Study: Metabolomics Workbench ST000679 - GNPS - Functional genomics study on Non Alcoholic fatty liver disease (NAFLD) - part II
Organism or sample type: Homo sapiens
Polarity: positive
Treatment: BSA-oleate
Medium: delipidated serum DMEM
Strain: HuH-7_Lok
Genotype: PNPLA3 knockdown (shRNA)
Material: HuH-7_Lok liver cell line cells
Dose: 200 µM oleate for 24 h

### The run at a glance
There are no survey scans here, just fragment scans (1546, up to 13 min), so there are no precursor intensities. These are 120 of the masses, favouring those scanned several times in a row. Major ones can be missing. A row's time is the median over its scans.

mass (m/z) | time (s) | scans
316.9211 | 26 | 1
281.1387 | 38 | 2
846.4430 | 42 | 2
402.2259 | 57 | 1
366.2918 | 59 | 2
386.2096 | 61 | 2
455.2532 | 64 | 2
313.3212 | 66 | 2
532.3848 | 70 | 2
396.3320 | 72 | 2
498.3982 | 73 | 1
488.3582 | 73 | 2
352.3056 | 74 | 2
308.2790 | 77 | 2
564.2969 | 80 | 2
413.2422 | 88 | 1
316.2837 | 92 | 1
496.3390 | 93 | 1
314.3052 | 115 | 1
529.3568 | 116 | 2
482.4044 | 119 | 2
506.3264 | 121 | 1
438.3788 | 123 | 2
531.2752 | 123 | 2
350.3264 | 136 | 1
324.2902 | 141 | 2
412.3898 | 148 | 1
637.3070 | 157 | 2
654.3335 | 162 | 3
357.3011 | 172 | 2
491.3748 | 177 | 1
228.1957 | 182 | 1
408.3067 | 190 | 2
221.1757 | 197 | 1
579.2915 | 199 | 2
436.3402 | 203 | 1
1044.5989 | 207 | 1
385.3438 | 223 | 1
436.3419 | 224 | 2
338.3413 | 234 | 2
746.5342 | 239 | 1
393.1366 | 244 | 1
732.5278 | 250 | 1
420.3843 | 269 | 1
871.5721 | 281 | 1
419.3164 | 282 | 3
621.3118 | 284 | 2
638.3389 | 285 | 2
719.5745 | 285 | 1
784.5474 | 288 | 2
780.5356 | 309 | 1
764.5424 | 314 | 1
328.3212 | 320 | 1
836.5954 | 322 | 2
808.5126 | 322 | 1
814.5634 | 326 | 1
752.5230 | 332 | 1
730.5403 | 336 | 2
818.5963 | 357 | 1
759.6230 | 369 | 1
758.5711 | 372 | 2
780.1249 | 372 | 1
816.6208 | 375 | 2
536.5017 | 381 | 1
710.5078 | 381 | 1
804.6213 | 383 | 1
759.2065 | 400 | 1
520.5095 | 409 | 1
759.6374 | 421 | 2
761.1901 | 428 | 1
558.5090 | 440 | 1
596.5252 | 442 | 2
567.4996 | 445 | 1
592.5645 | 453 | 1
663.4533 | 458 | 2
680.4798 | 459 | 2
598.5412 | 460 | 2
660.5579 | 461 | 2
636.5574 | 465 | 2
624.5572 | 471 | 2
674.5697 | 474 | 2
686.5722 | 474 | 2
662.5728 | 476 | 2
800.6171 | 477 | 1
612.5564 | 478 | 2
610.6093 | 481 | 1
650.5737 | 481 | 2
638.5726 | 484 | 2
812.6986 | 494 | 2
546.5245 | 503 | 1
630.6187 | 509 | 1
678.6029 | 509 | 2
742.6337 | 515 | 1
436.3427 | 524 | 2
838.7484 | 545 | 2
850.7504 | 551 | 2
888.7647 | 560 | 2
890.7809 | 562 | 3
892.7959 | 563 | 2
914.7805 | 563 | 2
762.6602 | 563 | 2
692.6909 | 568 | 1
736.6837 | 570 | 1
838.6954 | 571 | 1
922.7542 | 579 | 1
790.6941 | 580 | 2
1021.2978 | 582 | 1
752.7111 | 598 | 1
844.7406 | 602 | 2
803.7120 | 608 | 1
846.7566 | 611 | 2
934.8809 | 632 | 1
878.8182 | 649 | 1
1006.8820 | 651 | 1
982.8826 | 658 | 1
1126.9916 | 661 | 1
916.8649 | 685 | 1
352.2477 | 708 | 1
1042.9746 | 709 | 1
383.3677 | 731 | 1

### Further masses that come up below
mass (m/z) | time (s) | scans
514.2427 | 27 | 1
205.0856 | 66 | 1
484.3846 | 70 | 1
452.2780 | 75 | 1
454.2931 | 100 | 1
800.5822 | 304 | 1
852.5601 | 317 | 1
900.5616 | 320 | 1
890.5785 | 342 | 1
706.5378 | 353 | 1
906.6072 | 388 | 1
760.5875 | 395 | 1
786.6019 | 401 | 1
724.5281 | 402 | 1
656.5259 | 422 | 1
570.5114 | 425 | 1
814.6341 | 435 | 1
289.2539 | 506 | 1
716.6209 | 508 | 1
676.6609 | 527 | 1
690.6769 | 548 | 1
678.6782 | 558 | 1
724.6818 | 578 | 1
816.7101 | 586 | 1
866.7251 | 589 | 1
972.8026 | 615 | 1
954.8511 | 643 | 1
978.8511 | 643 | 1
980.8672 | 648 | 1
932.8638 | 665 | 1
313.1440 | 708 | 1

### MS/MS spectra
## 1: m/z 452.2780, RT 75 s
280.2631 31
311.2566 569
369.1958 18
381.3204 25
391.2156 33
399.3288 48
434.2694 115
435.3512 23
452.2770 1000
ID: lysophosphatidylethanolamine; LPE 16:1; C21H42NO7P; [M+H]+. Double-bond position and branching are not determined.
Peak assignments: 452.2770: C21H43NO7P+ precursor; 311.2566: C19H35O3+; 280.2631: C18H34NO+

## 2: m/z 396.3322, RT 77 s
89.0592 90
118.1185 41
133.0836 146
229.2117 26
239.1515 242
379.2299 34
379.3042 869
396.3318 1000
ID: [M+NH4]+ of C20H42O6; a weak lead is 2-[2-[2-[2-(2-decoxyethoxy)ethoxy]ethoxy]ethoxy]ethanol, CCCCCCCCCCOCCOCCOCCOCCOCCO or something close to it. Class: Organooxygen compounds. This scan alone may not settle the call.
Peak assignments: 396.3318: C20H46NO6+ precursor; 379.3042: C20H43O6+ loss of NH3; 89.0592: C4H9O2+

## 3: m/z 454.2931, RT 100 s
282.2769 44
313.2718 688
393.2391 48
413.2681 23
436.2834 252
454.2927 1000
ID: [M+H]+ of LPE 16:0, C21H44NO7P (rule-based lipid annotation). The spectrum gives chain length, not branching or attachment site.
Peak assignments: 454.2927: C21H45NO7P+ precursor; 436.2834: C21H43NO6P+ loss of H2O; 393.2391: C19H38O6P+ loss of C2H7NO; 313.2718: C19H37O3+

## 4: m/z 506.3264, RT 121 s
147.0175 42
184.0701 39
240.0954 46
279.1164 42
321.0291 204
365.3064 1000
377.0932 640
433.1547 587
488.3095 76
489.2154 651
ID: Fragments are those of a lysophosphatidylethanolamine. Mass fits LPE 20:2, C25H48NO7P, as [M+H]+. Double-bond position and branching are not determined.
Peak assignments: 365.3064: C23H41O3+

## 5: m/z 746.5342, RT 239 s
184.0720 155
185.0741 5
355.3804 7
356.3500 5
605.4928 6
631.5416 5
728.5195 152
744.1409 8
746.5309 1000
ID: Likely the lipid PC 32:2;O (C40H76NO9P, [M+H]+).
Peak assignments: 746.5309: C40H77NO9P+ precursor; 728.5195: C40H75NO8P+ loss of H2O; 184.0720: C5H15NO4P+

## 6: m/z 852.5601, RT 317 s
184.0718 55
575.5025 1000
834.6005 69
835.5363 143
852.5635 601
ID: phosphatidylinositol; PI 34:2; C43H79O13P; [M+NH4]+. Sum composition; the individual chains are not resolved.
Peak assignments: 852.5635: C43H83NO13P+ precursor; 835.5363: C43H80O13P+ loss of NH3; 575.5025: C37H67O4+

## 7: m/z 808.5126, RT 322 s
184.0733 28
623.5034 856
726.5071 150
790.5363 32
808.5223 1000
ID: phosphatidylserine; PS 38:6; C44H74NO10P; [M+H]+.
Peak assignments: 726.5071: C40H73NO8P+ loss of C4H2O2

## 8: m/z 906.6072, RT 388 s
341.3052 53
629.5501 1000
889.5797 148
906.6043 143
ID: A weak lead: PI 38:3, C47H85O13P, [M+NH4]+.
Peak assignments: 906.6043: C47H89NO13P+ precursor; 889.5797: C47H86O13P+ loss of NH3; 629.5501: C41H73O4+; 341.3052: C21H41O3+

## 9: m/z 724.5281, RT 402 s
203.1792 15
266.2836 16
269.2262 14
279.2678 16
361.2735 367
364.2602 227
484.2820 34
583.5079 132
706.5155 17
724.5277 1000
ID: A weak lead: PE O-36:5, C41H74NO7P, [M+H]+.
Peak assignments: 724.5277: C41H75NO7P+ precursor; 706.5155: C41H73NO6P+ loss of H2O; 583.5079: C39H67O3+; 484.2820: C25H43NO6P+; 364.2602: C18H39NO4P+; 361.2735: C23H37O3+; 279.2678: C19H35O+; 266.2836: C18H36N+; 203.1792: C15H23+

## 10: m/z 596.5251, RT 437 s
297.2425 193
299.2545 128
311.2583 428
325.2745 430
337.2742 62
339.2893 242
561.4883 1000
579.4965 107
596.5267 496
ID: Lipid: DG 33:2 (C36H66O5, [M+NH4]+).
Peak assignments: 596.5267: C36H70NO5+ precursor; 579.4965: C36H67O5+ loss of NH3; 561.4883: C36H65O4+ loss of H2O + NH3; 339.2893: C21H39O3+; 337.2742: C21H37O3+; 325.2745: C20H37O3+; 311.2583: C19H35O3+; 297.2425: C18H33O3+

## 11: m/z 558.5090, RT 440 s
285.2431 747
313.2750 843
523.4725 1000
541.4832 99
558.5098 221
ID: Fragments are those of a diacylglycerol. Mass fits DG 14:0_16:0, C33H64O5, as [M+NH4]+.
Peak assignments: 558.5098: C33H68NO5+ precursor; 541.4832: C33H65O5+ loss of NH3; 523.4725: C33H63O4+ loss of H2O + NH3; 313.2750: C19H37O3+; 285.2431: C17H33O3+

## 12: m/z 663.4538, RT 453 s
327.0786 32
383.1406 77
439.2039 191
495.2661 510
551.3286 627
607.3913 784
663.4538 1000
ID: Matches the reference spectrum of Tris(2,4-di-tert-butylphenyl)phosphate. Formula C42H63O4P, ion [M+H]+, structure CC(C)(C)c1ccc(OP(=O)(Oc2ccc(C(C)(C)C)cc2C(C)(C)C)Oc2ccc(C(C)(C)C)cc2C(C)(C)C)c(C(C)(C)C)c1.
Peak assignments: 663.4538: C42H64O4P+ precursor; 607.3913: C38H56O4P+ loss of C4H8; 551.3286: C34H48O4P+; 495.2661: C30H40O4P+; 439.2039: C26H32O4P+; 383.1406: C22H24O4P+

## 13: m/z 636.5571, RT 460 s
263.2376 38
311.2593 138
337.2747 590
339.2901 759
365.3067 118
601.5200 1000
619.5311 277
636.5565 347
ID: Level 3: DG 18:1_18:2 | C39H70O5 | [M+NH4]+. Chain lengths come from the fragments; sn-positions and double-bond positions are open.
Peak assignments: 636.5565: C39H74NO5+ precursor; 619.5311: C39H71O5+ loss of NH3; 601.5200: C39H69O4+ loss of H2O + NH3; 365.3067: C23H41O3+; 339.2901: C21H39O3+; 337.2747: C21H37O3+; 311.2593: C19H35O3+

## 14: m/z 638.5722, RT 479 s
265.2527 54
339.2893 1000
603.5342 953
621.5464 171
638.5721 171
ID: Fragments are those of a diacylglycerol. Mass fits DG 18:1_18:1, C39H72O5, as [M+NH4]+. Chain lengths come from the fragments; sn-positions and double-bond positions are open.
Peak assignments: 638.5721: C39H76NO5+ precursor; 621.5464: C39H73O5+ loss of NH3; 603.5342: C39H71O4+ loss of H2O + NH3; 339.2893: C21H39O3+; 265.2527: C18H33O+

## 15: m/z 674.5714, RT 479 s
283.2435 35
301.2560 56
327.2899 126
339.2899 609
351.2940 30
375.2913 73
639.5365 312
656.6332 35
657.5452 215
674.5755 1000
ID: Lipid: DG 18:1_21:4 (C42H72O5, [M+NH4]+). Chain lengths come from the fragments; sn-positions and double-bond positions are open.
Peak assignments: 674.5755: C42H76NO5+ precursor; 657.5452: C42H73O5+ loss of NH3; 639.5365: C42H71O4+ loss of H2O + NH3; 375.2913: C24H39O3+; 339.2899: C21H39O3+; 327.2899: C20H39O3+; 283.2435: C21H31+

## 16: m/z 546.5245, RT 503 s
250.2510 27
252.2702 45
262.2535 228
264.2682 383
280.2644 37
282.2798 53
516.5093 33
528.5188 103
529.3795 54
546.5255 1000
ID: Level 3: Cer 36:2;O2 | C36H69NO3 | [M+H-H2O]+. Only the total of carbons and double bonds is known.
Peak assignments: 546.5255: C36H68NO2+ precursor; 282.2798: C18H36NO+; 280.2644: C18H34NO+; 264.2682: C18H34N+; 262.2535: C18H32N+

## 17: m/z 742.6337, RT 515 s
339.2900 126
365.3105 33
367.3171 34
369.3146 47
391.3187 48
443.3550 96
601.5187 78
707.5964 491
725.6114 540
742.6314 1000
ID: DG 44:6, C47H80O5, [M+NH4]+; diacylglycerol by its class-specific fragments.
Peak assignments: 742.6314: C47H84NO5+ precursor; 725.6114: C47H81O5+ loss of NH3; 707.5964: C47H79O4+ loss of H2O + NH3; 601.5187: C39H69O4+; 391.3187: C25H43O3+; 369.3146: C26H41O+; 339.2900: C21H39O3+

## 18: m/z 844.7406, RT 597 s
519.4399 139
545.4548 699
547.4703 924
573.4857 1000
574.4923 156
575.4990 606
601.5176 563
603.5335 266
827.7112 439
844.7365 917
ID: Level 3: TG 50:4 | C53H94O6 | [M+NH4]+.
Peak assignments: 844.7365: C53H98NO6+ precursor; 827.7112: C53H95O6+ loss of NH3; 603.5335: C39H71O4+; 601.5176: C39H69O4+; 574.4923: C37H66O4+•; 573.4857: C37H65O4+; 547.4703: C35H63O4+; 545.4548: C35H61O4+; 519.4399: C33H59O4+

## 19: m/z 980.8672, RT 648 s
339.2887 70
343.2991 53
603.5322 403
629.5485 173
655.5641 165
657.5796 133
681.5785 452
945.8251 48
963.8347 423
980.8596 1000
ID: Level 3: TG 60:6 | C63H110O6 | [M+NH4]+.
Peak assignments: 980.8596: C63H114NO6+ precursor; 963.8347: C63H111O6+ loss of NH3; 945.8251: C63H109O5+ loss of H2O + NH3; 681.5785: C45H77O4+; 657.5796: C43H77O4+; 655.5641: C43H75O4+; 629.5485: C41H73O4+; 603.5322: C39H71O4+; 343.2991: C24H39O+; 339.2887: C21H39O3+

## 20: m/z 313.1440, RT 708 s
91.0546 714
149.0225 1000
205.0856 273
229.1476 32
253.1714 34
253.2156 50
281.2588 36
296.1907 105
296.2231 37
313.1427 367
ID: Likely Benzyl butyl phthalate, CCCCOC(=O)c1ccccc1C(=O)OCc1ccccc1 or a close isomer (C19H20O4, [M+H]+). Class: Benzene and substituted derivatives.
Ranked candidates for C19H20O4 [M+H]+: 44% Benzyl butyl phthalate, CCCCOC(=O)c1ccccc1C(=O)OCc1ccccc1; 56% other
Peak assignments: 313.1427: C19H21O4+ precursor; 205.0856: C12H13O3+; 149.0225: C8H5O3+; 91.0546: C7H7+

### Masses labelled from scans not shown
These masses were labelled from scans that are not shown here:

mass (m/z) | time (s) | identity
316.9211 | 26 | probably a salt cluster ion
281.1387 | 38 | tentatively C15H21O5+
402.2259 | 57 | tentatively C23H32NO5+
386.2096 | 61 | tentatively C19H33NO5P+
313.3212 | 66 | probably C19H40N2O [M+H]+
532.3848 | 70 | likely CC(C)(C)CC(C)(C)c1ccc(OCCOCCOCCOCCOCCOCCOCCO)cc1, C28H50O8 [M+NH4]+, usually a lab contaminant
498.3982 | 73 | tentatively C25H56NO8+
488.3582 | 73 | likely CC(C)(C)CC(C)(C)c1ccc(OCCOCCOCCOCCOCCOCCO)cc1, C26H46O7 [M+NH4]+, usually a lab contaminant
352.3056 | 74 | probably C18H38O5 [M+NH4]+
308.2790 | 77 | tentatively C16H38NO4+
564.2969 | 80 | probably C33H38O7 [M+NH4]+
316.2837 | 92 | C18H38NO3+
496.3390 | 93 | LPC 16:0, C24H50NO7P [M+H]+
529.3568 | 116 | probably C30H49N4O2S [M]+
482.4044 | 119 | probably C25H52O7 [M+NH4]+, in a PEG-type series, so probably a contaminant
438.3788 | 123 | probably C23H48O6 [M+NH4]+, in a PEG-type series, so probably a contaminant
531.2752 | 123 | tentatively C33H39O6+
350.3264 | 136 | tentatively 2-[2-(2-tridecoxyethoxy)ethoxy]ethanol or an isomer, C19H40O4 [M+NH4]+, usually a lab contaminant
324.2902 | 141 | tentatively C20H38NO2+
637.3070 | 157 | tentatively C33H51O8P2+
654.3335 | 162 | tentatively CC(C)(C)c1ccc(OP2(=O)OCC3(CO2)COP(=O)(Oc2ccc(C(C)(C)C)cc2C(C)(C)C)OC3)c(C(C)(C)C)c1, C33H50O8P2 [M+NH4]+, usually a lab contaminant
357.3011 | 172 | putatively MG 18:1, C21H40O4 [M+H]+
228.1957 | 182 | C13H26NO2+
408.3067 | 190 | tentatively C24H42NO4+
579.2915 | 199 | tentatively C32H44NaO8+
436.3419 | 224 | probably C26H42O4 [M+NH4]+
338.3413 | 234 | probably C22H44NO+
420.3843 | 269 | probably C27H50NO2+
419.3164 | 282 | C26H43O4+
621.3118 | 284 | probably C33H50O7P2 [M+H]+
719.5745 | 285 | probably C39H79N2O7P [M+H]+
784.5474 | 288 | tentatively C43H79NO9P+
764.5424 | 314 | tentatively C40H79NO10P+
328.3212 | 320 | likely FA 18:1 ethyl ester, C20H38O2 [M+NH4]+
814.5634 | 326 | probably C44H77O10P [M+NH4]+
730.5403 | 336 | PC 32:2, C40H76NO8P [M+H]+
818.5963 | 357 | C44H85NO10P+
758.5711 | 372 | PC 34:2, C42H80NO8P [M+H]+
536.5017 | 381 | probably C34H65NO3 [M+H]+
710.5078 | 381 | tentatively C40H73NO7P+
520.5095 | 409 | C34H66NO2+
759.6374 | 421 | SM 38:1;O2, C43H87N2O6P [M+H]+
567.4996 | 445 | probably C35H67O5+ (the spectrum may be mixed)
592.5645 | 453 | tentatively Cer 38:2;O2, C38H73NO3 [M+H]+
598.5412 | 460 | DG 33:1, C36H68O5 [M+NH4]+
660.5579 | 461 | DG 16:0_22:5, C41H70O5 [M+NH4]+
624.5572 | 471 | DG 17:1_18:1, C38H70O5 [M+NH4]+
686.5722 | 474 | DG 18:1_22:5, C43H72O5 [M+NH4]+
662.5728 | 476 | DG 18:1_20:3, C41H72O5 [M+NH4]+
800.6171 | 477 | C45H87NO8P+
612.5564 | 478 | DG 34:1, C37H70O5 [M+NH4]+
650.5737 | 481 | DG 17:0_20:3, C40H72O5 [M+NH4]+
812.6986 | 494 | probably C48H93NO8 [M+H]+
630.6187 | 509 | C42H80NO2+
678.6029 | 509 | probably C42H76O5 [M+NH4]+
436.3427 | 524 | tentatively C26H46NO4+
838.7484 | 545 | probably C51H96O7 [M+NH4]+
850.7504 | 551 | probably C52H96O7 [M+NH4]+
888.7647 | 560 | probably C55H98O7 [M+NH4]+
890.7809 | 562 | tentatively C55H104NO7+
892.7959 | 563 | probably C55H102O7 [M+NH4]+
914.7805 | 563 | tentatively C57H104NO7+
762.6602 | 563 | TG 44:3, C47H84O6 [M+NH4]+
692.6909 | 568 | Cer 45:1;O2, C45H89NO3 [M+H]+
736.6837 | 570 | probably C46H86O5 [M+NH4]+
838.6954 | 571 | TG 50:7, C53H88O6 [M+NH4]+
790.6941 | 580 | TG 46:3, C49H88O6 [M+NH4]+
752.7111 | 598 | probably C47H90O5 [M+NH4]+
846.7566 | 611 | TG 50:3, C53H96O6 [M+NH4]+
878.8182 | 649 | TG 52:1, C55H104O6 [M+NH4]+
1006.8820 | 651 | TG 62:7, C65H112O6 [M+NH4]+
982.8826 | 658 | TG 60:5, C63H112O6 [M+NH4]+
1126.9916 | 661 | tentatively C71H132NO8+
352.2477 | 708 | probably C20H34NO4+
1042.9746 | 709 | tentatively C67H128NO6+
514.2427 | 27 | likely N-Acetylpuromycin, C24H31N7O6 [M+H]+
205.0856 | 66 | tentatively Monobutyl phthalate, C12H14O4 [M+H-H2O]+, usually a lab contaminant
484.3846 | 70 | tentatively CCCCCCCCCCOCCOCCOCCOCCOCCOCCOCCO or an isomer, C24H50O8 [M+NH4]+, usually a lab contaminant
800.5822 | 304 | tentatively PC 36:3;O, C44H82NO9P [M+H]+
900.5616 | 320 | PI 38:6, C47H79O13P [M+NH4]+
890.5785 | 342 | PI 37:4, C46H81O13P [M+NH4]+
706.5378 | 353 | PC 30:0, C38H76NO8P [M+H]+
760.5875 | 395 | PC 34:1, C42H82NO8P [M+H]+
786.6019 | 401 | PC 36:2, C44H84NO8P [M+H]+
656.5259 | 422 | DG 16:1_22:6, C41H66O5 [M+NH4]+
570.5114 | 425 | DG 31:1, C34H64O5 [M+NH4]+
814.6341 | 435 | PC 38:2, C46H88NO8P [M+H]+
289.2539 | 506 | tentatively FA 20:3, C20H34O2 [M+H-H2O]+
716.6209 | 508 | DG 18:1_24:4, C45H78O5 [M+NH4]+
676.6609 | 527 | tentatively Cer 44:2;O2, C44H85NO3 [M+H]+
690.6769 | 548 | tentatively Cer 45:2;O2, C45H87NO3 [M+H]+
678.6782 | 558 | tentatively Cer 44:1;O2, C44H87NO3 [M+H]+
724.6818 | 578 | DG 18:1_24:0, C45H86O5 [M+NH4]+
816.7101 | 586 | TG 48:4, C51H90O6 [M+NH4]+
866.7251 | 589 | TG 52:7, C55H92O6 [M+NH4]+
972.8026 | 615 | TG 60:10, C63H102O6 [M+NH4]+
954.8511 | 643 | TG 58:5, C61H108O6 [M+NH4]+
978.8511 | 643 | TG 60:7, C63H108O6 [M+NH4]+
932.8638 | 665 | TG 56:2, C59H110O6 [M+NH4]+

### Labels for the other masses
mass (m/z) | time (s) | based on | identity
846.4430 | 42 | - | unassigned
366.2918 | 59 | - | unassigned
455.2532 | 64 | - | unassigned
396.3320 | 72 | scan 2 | tentatively 2-[2-[2-[2-(2-decoxyethoxy)ethoxy]ethoxy]ethoxy]ethanol or an isomer, C20H42O6 [M+NH4]+, usually a lab contaminant
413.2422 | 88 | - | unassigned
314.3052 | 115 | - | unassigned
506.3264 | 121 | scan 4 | LPE 20:2, C25H48NO7P [M+H]+
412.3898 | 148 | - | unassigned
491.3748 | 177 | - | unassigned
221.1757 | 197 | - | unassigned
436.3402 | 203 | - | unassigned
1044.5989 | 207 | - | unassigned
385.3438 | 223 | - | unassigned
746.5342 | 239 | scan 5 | likely PC 32:2;O, C40H76NO9P [M+H]+
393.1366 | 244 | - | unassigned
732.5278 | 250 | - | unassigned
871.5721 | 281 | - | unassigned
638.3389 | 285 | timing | probably [M+NH4]+ of the molecule that gives 621.3118 (C33H50O7P2)
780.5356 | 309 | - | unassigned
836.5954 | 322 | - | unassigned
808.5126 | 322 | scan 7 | PS 38:6, C44H74NO10P [M+H]+
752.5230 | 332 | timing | probably [M+Na]+ of the molecule that gives 730.5403 (PC 32:2)
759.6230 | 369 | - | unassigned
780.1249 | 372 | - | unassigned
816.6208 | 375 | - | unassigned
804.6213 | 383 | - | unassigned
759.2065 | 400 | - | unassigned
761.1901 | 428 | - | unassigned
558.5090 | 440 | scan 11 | DG 14:0_16:0, C33H64O5 [M+NH4]+
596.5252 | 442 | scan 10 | DG 33:2, C36H66O5 [M+NH4]+
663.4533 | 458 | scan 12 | putatively Tris(2,4-di-tert-butylphenyl)phosphate, C42H63O4P [M+H]+, usually a lab contaminant
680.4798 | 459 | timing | probably [M+NH4]+ of the molecule that gives 663.4533 (putatively Tris(2,4-di-tert-butylphenyl)phosphate), usually a lab contaminant
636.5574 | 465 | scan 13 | DG 18:1_18:2, C39H70O5 [M+NH4]+
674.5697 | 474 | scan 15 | DG 18:1_21:4, C42H72O5 [M+NH4]+
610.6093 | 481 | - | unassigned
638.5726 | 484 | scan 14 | DG 18:1_18:1, C39H72O5 [M+NH4]+
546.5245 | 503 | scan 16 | Cer 36:2;O2, C36H69NO3 [M+H-H2O]+
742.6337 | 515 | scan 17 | DG 44:6, C47H80O5 [M+NH4]+
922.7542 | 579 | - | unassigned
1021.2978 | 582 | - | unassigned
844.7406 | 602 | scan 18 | TG 50:4, C53H94O6 [M+NH4]+
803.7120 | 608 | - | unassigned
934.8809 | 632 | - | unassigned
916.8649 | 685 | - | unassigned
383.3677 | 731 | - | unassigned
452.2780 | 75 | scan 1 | LPE 16:1, C21H42NO7P [M+H]+
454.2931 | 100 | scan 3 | LPE 16:0, C21H44NO7P [M+H]+
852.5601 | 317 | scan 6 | PI 34:2, C43H79O13P [M+NH4]+
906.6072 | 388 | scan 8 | tentatively PI 38:3, C47H85O13P [M+NH4]+
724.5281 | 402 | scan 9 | tentatively PE O-36:5, C41H74NO7P [M+H]+
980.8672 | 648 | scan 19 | TG 60:6, C63H110O6 [M+NH4]+
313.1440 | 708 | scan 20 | likely Benzyl butyl phthalate or an isomer, C19H20O4 [M+H]+, usually a lab contaminant

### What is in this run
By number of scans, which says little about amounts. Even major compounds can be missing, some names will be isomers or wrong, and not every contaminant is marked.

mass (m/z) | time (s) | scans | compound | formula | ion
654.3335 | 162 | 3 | tentatively CC(C)(C)c1ccc(OP2(=O)OCC3(CO2)COP(=O)(Oc2ccc(C(C)(C)C)cc2C(C)(C)C)OC3)c(C(C)(C)C)c1, usually a lab contaminant | C33H50O8P2 | [M+NH4]+
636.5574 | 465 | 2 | DG 18:1_18:2 | C39H70O5 | [M+NH4]+
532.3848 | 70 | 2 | likely CC(C)(C)CC(C)(C)c1ccc(OCCOCCOCCOCCOCCOCCOCCO)cc1, usually a lab contaminant | C28H50O8 | [M+NH4]+
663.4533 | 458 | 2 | putatively Tris(2,4-di-tert-butylphenyl)phosphate, usually a lab contaminant | C42H63O4P | [M+H]+
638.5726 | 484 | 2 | DG 18:1_18:1 | C39H72O5 | [M+NH4]+
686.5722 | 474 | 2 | DG 18:1_22:5 | C43H72O5 | [M+NH4]+
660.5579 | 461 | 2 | DG 16:0_22:5 | C41H70O5 | [M+NH4]+
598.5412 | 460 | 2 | DG 33:1 | C36H68O5 | [M+NH4]+
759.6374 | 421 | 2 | SM 38:1;O2 | C43H87N2O6P | [M+H]+
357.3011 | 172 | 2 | putatively MG 18:1 | C21H40O4 | [M+H]+
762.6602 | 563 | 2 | TG 44:3 | C47H84O6 | [M+NH4]+
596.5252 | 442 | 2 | DG 33:2 | C36H66O5 | [M+NH4]+
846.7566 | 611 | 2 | TG 50:3 | C53H96O6 | [M+NH4]+
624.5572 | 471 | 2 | DG 17:1_18:1 | C38H70O5 | [M+NH4]+
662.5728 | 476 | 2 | DG 18:1_20:3 | C41H72O5 | [M+NH4]+
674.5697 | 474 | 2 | DG 18:1_21:4 | C42H72O5 | [M+NH4]+
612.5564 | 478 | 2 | DG 34:1 | C37H70O5 | [M+NH4]+
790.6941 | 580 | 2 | TG 46:3 | C49H88O6 | [M+NH4]+
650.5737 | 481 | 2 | DG 17:0_20:3 | C40H72O5 | [M+NH4]+
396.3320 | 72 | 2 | tentatively 2-[2-[2-[2-(2-decoxyethoxy)ethoxy]ethoxy]ethoxy]ethanol or an isomer, usually a lab contaminant | C20H42O6 | [M+NH4]+
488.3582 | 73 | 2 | likely CC(C)(C)CC(C)(C)c1ccc(OCCOCCOCCOCCOCCOCCO)cc1, usually a lab contaminant | C26H46O7 | [M+NH4]+
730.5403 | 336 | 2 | PC 32:2 | C40H76NO8P | [M+H]+
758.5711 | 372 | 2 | PC 34:2 | C42H80NO8P | [M+H]+
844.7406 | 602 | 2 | TG 50:4 | C53H94O6 | [M+NH4]+
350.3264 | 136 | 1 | tentatively 2-[2-(2-tridecoxyethoxy)ethoxy]ethanol or an isomer, usually a lab contaminant | C19H40O4 | [M+NH4]+
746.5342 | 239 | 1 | likely PC 32:2;O | C40H76NO9P | [M+H]+
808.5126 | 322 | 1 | PS 38:6 | C44H74NO10P | [M+H]+
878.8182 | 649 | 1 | TG 52:1 | C55H104O6 | [M+NH4]+
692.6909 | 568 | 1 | Cer 45:1;O2 | C45H89NO3 | [M+H]+
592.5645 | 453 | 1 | tentatively Cer 38:2;O2 | C38H73NO3 | [M+H]+
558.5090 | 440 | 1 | DG 14:0_16:0 | C33H64O5 | [M+NH4]+
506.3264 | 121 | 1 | LPE 20:2 | C25H48NO7P | [M+H]+
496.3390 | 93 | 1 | LPC 16:0 | C24H50NO7P | [M+H]+
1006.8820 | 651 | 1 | TG 62:7 | C65H112O6 | [M+NH4]+
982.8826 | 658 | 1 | TG 60:5 | C63H112O6 | [M+NH4]+
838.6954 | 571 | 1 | TG 50:7 | C53H88O6 | [M+NH4]+
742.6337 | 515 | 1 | DG 44:6 | C47H80O5 | [M+NH4]+
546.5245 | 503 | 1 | Cer 36:2;O2 | C36H69NO3 | [M+H-H2O]+
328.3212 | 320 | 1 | likely FA 18:1 ethyl ester | C20H38O2 | [M+NH4]+
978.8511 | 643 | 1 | TG 60:7 | C63H108O6 | [M+NH4]+
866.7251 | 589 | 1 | TG 52:7 | C55H92O6 | [M+NH4]+
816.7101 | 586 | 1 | TG 48:4 | C51H90O6 | [M+NH4]+
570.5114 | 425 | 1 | DG 31:1 | C34H64O5 | [M+NH4]+
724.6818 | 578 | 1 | DG 18:1_24:0 | C45H86O5 | [M+NH4]+
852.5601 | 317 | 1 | PI 34:2 | C43H79O13P | [M+NH4]+
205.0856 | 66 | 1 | tentatively Monobutyl phthalate, usually a lab contaminant | C12H14O4 | [M+H-H2O]+
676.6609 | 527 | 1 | tentatively Cer 44:2;O2 | C44H85NO3 | [M+H]+
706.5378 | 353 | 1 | PC 30:0 | C38H76NO8P | [M+H]+
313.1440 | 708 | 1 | likely Benzyl butyl phthalate or an isomer, usually a lab contaminant | C19H20O4 | [M+H]+
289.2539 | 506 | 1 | tentatively FA 20:3 | C20H34O2 | [M+H-H2O]+
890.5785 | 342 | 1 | PI 37:4 | C46H81O13P | [M+NH4]+
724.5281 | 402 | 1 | tentatively PE O-36:5 | C41H74NO7P | [M+H]+
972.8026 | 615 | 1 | TG 60:10 | C63H102O6 | [M+NH4]+
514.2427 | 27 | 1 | likely N-Acetylpuromycin | C24H31N7O6 | [M+H]+
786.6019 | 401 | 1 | PC 36:2 | C44H84NO8P | [M+H]+
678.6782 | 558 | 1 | tentatively Cer 44:1;O2 | C44H87NO3 | [M+H]+
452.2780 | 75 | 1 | LPE 16:1 | C21H42NO7P | [M+H]+
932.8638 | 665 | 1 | TG 56:2 | C59H110O6 | [M+NH4]+
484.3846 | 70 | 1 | tentatively CCCCCCCCCCOCCOCCOCCOCCOCCOCCOCCO or an isomer, usually a lab contaminant | C24H50O8 | [M+NH4]+
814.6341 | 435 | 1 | PC 38:2 | C46H88NO8P | [M+H]+
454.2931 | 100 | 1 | LPE 16:0 | C21H44NO7P | [M+H]+
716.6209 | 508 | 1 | DG 18:1_24:4 | C45H78O5 | [M+NH4]+
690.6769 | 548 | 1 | tentatively Cer 45:2;O2 | C45H87NO3 | [M+H]+
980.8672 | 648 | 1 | TG 60:6 | C63H110O6 | [M+NH4]+
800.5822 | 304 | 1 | tentatively PC 36:3;O | C44H82NO9P | [M+H]+
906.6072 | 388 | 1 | tentatively PI 38:3 | C47H85O13P | [M+NH4]+
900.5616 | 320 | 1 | PI 38:6 | C47H79O13P | [M+NH4]+
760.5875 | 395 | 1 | PC 34:1 | C42H82NO8P | [M+H]+
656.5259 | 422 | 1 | DG 16:1_22:6 | C41H66O5 | [M+NH4]+
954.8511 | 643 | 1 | TG 58:5 | C61H108O6 | [M+NH4]+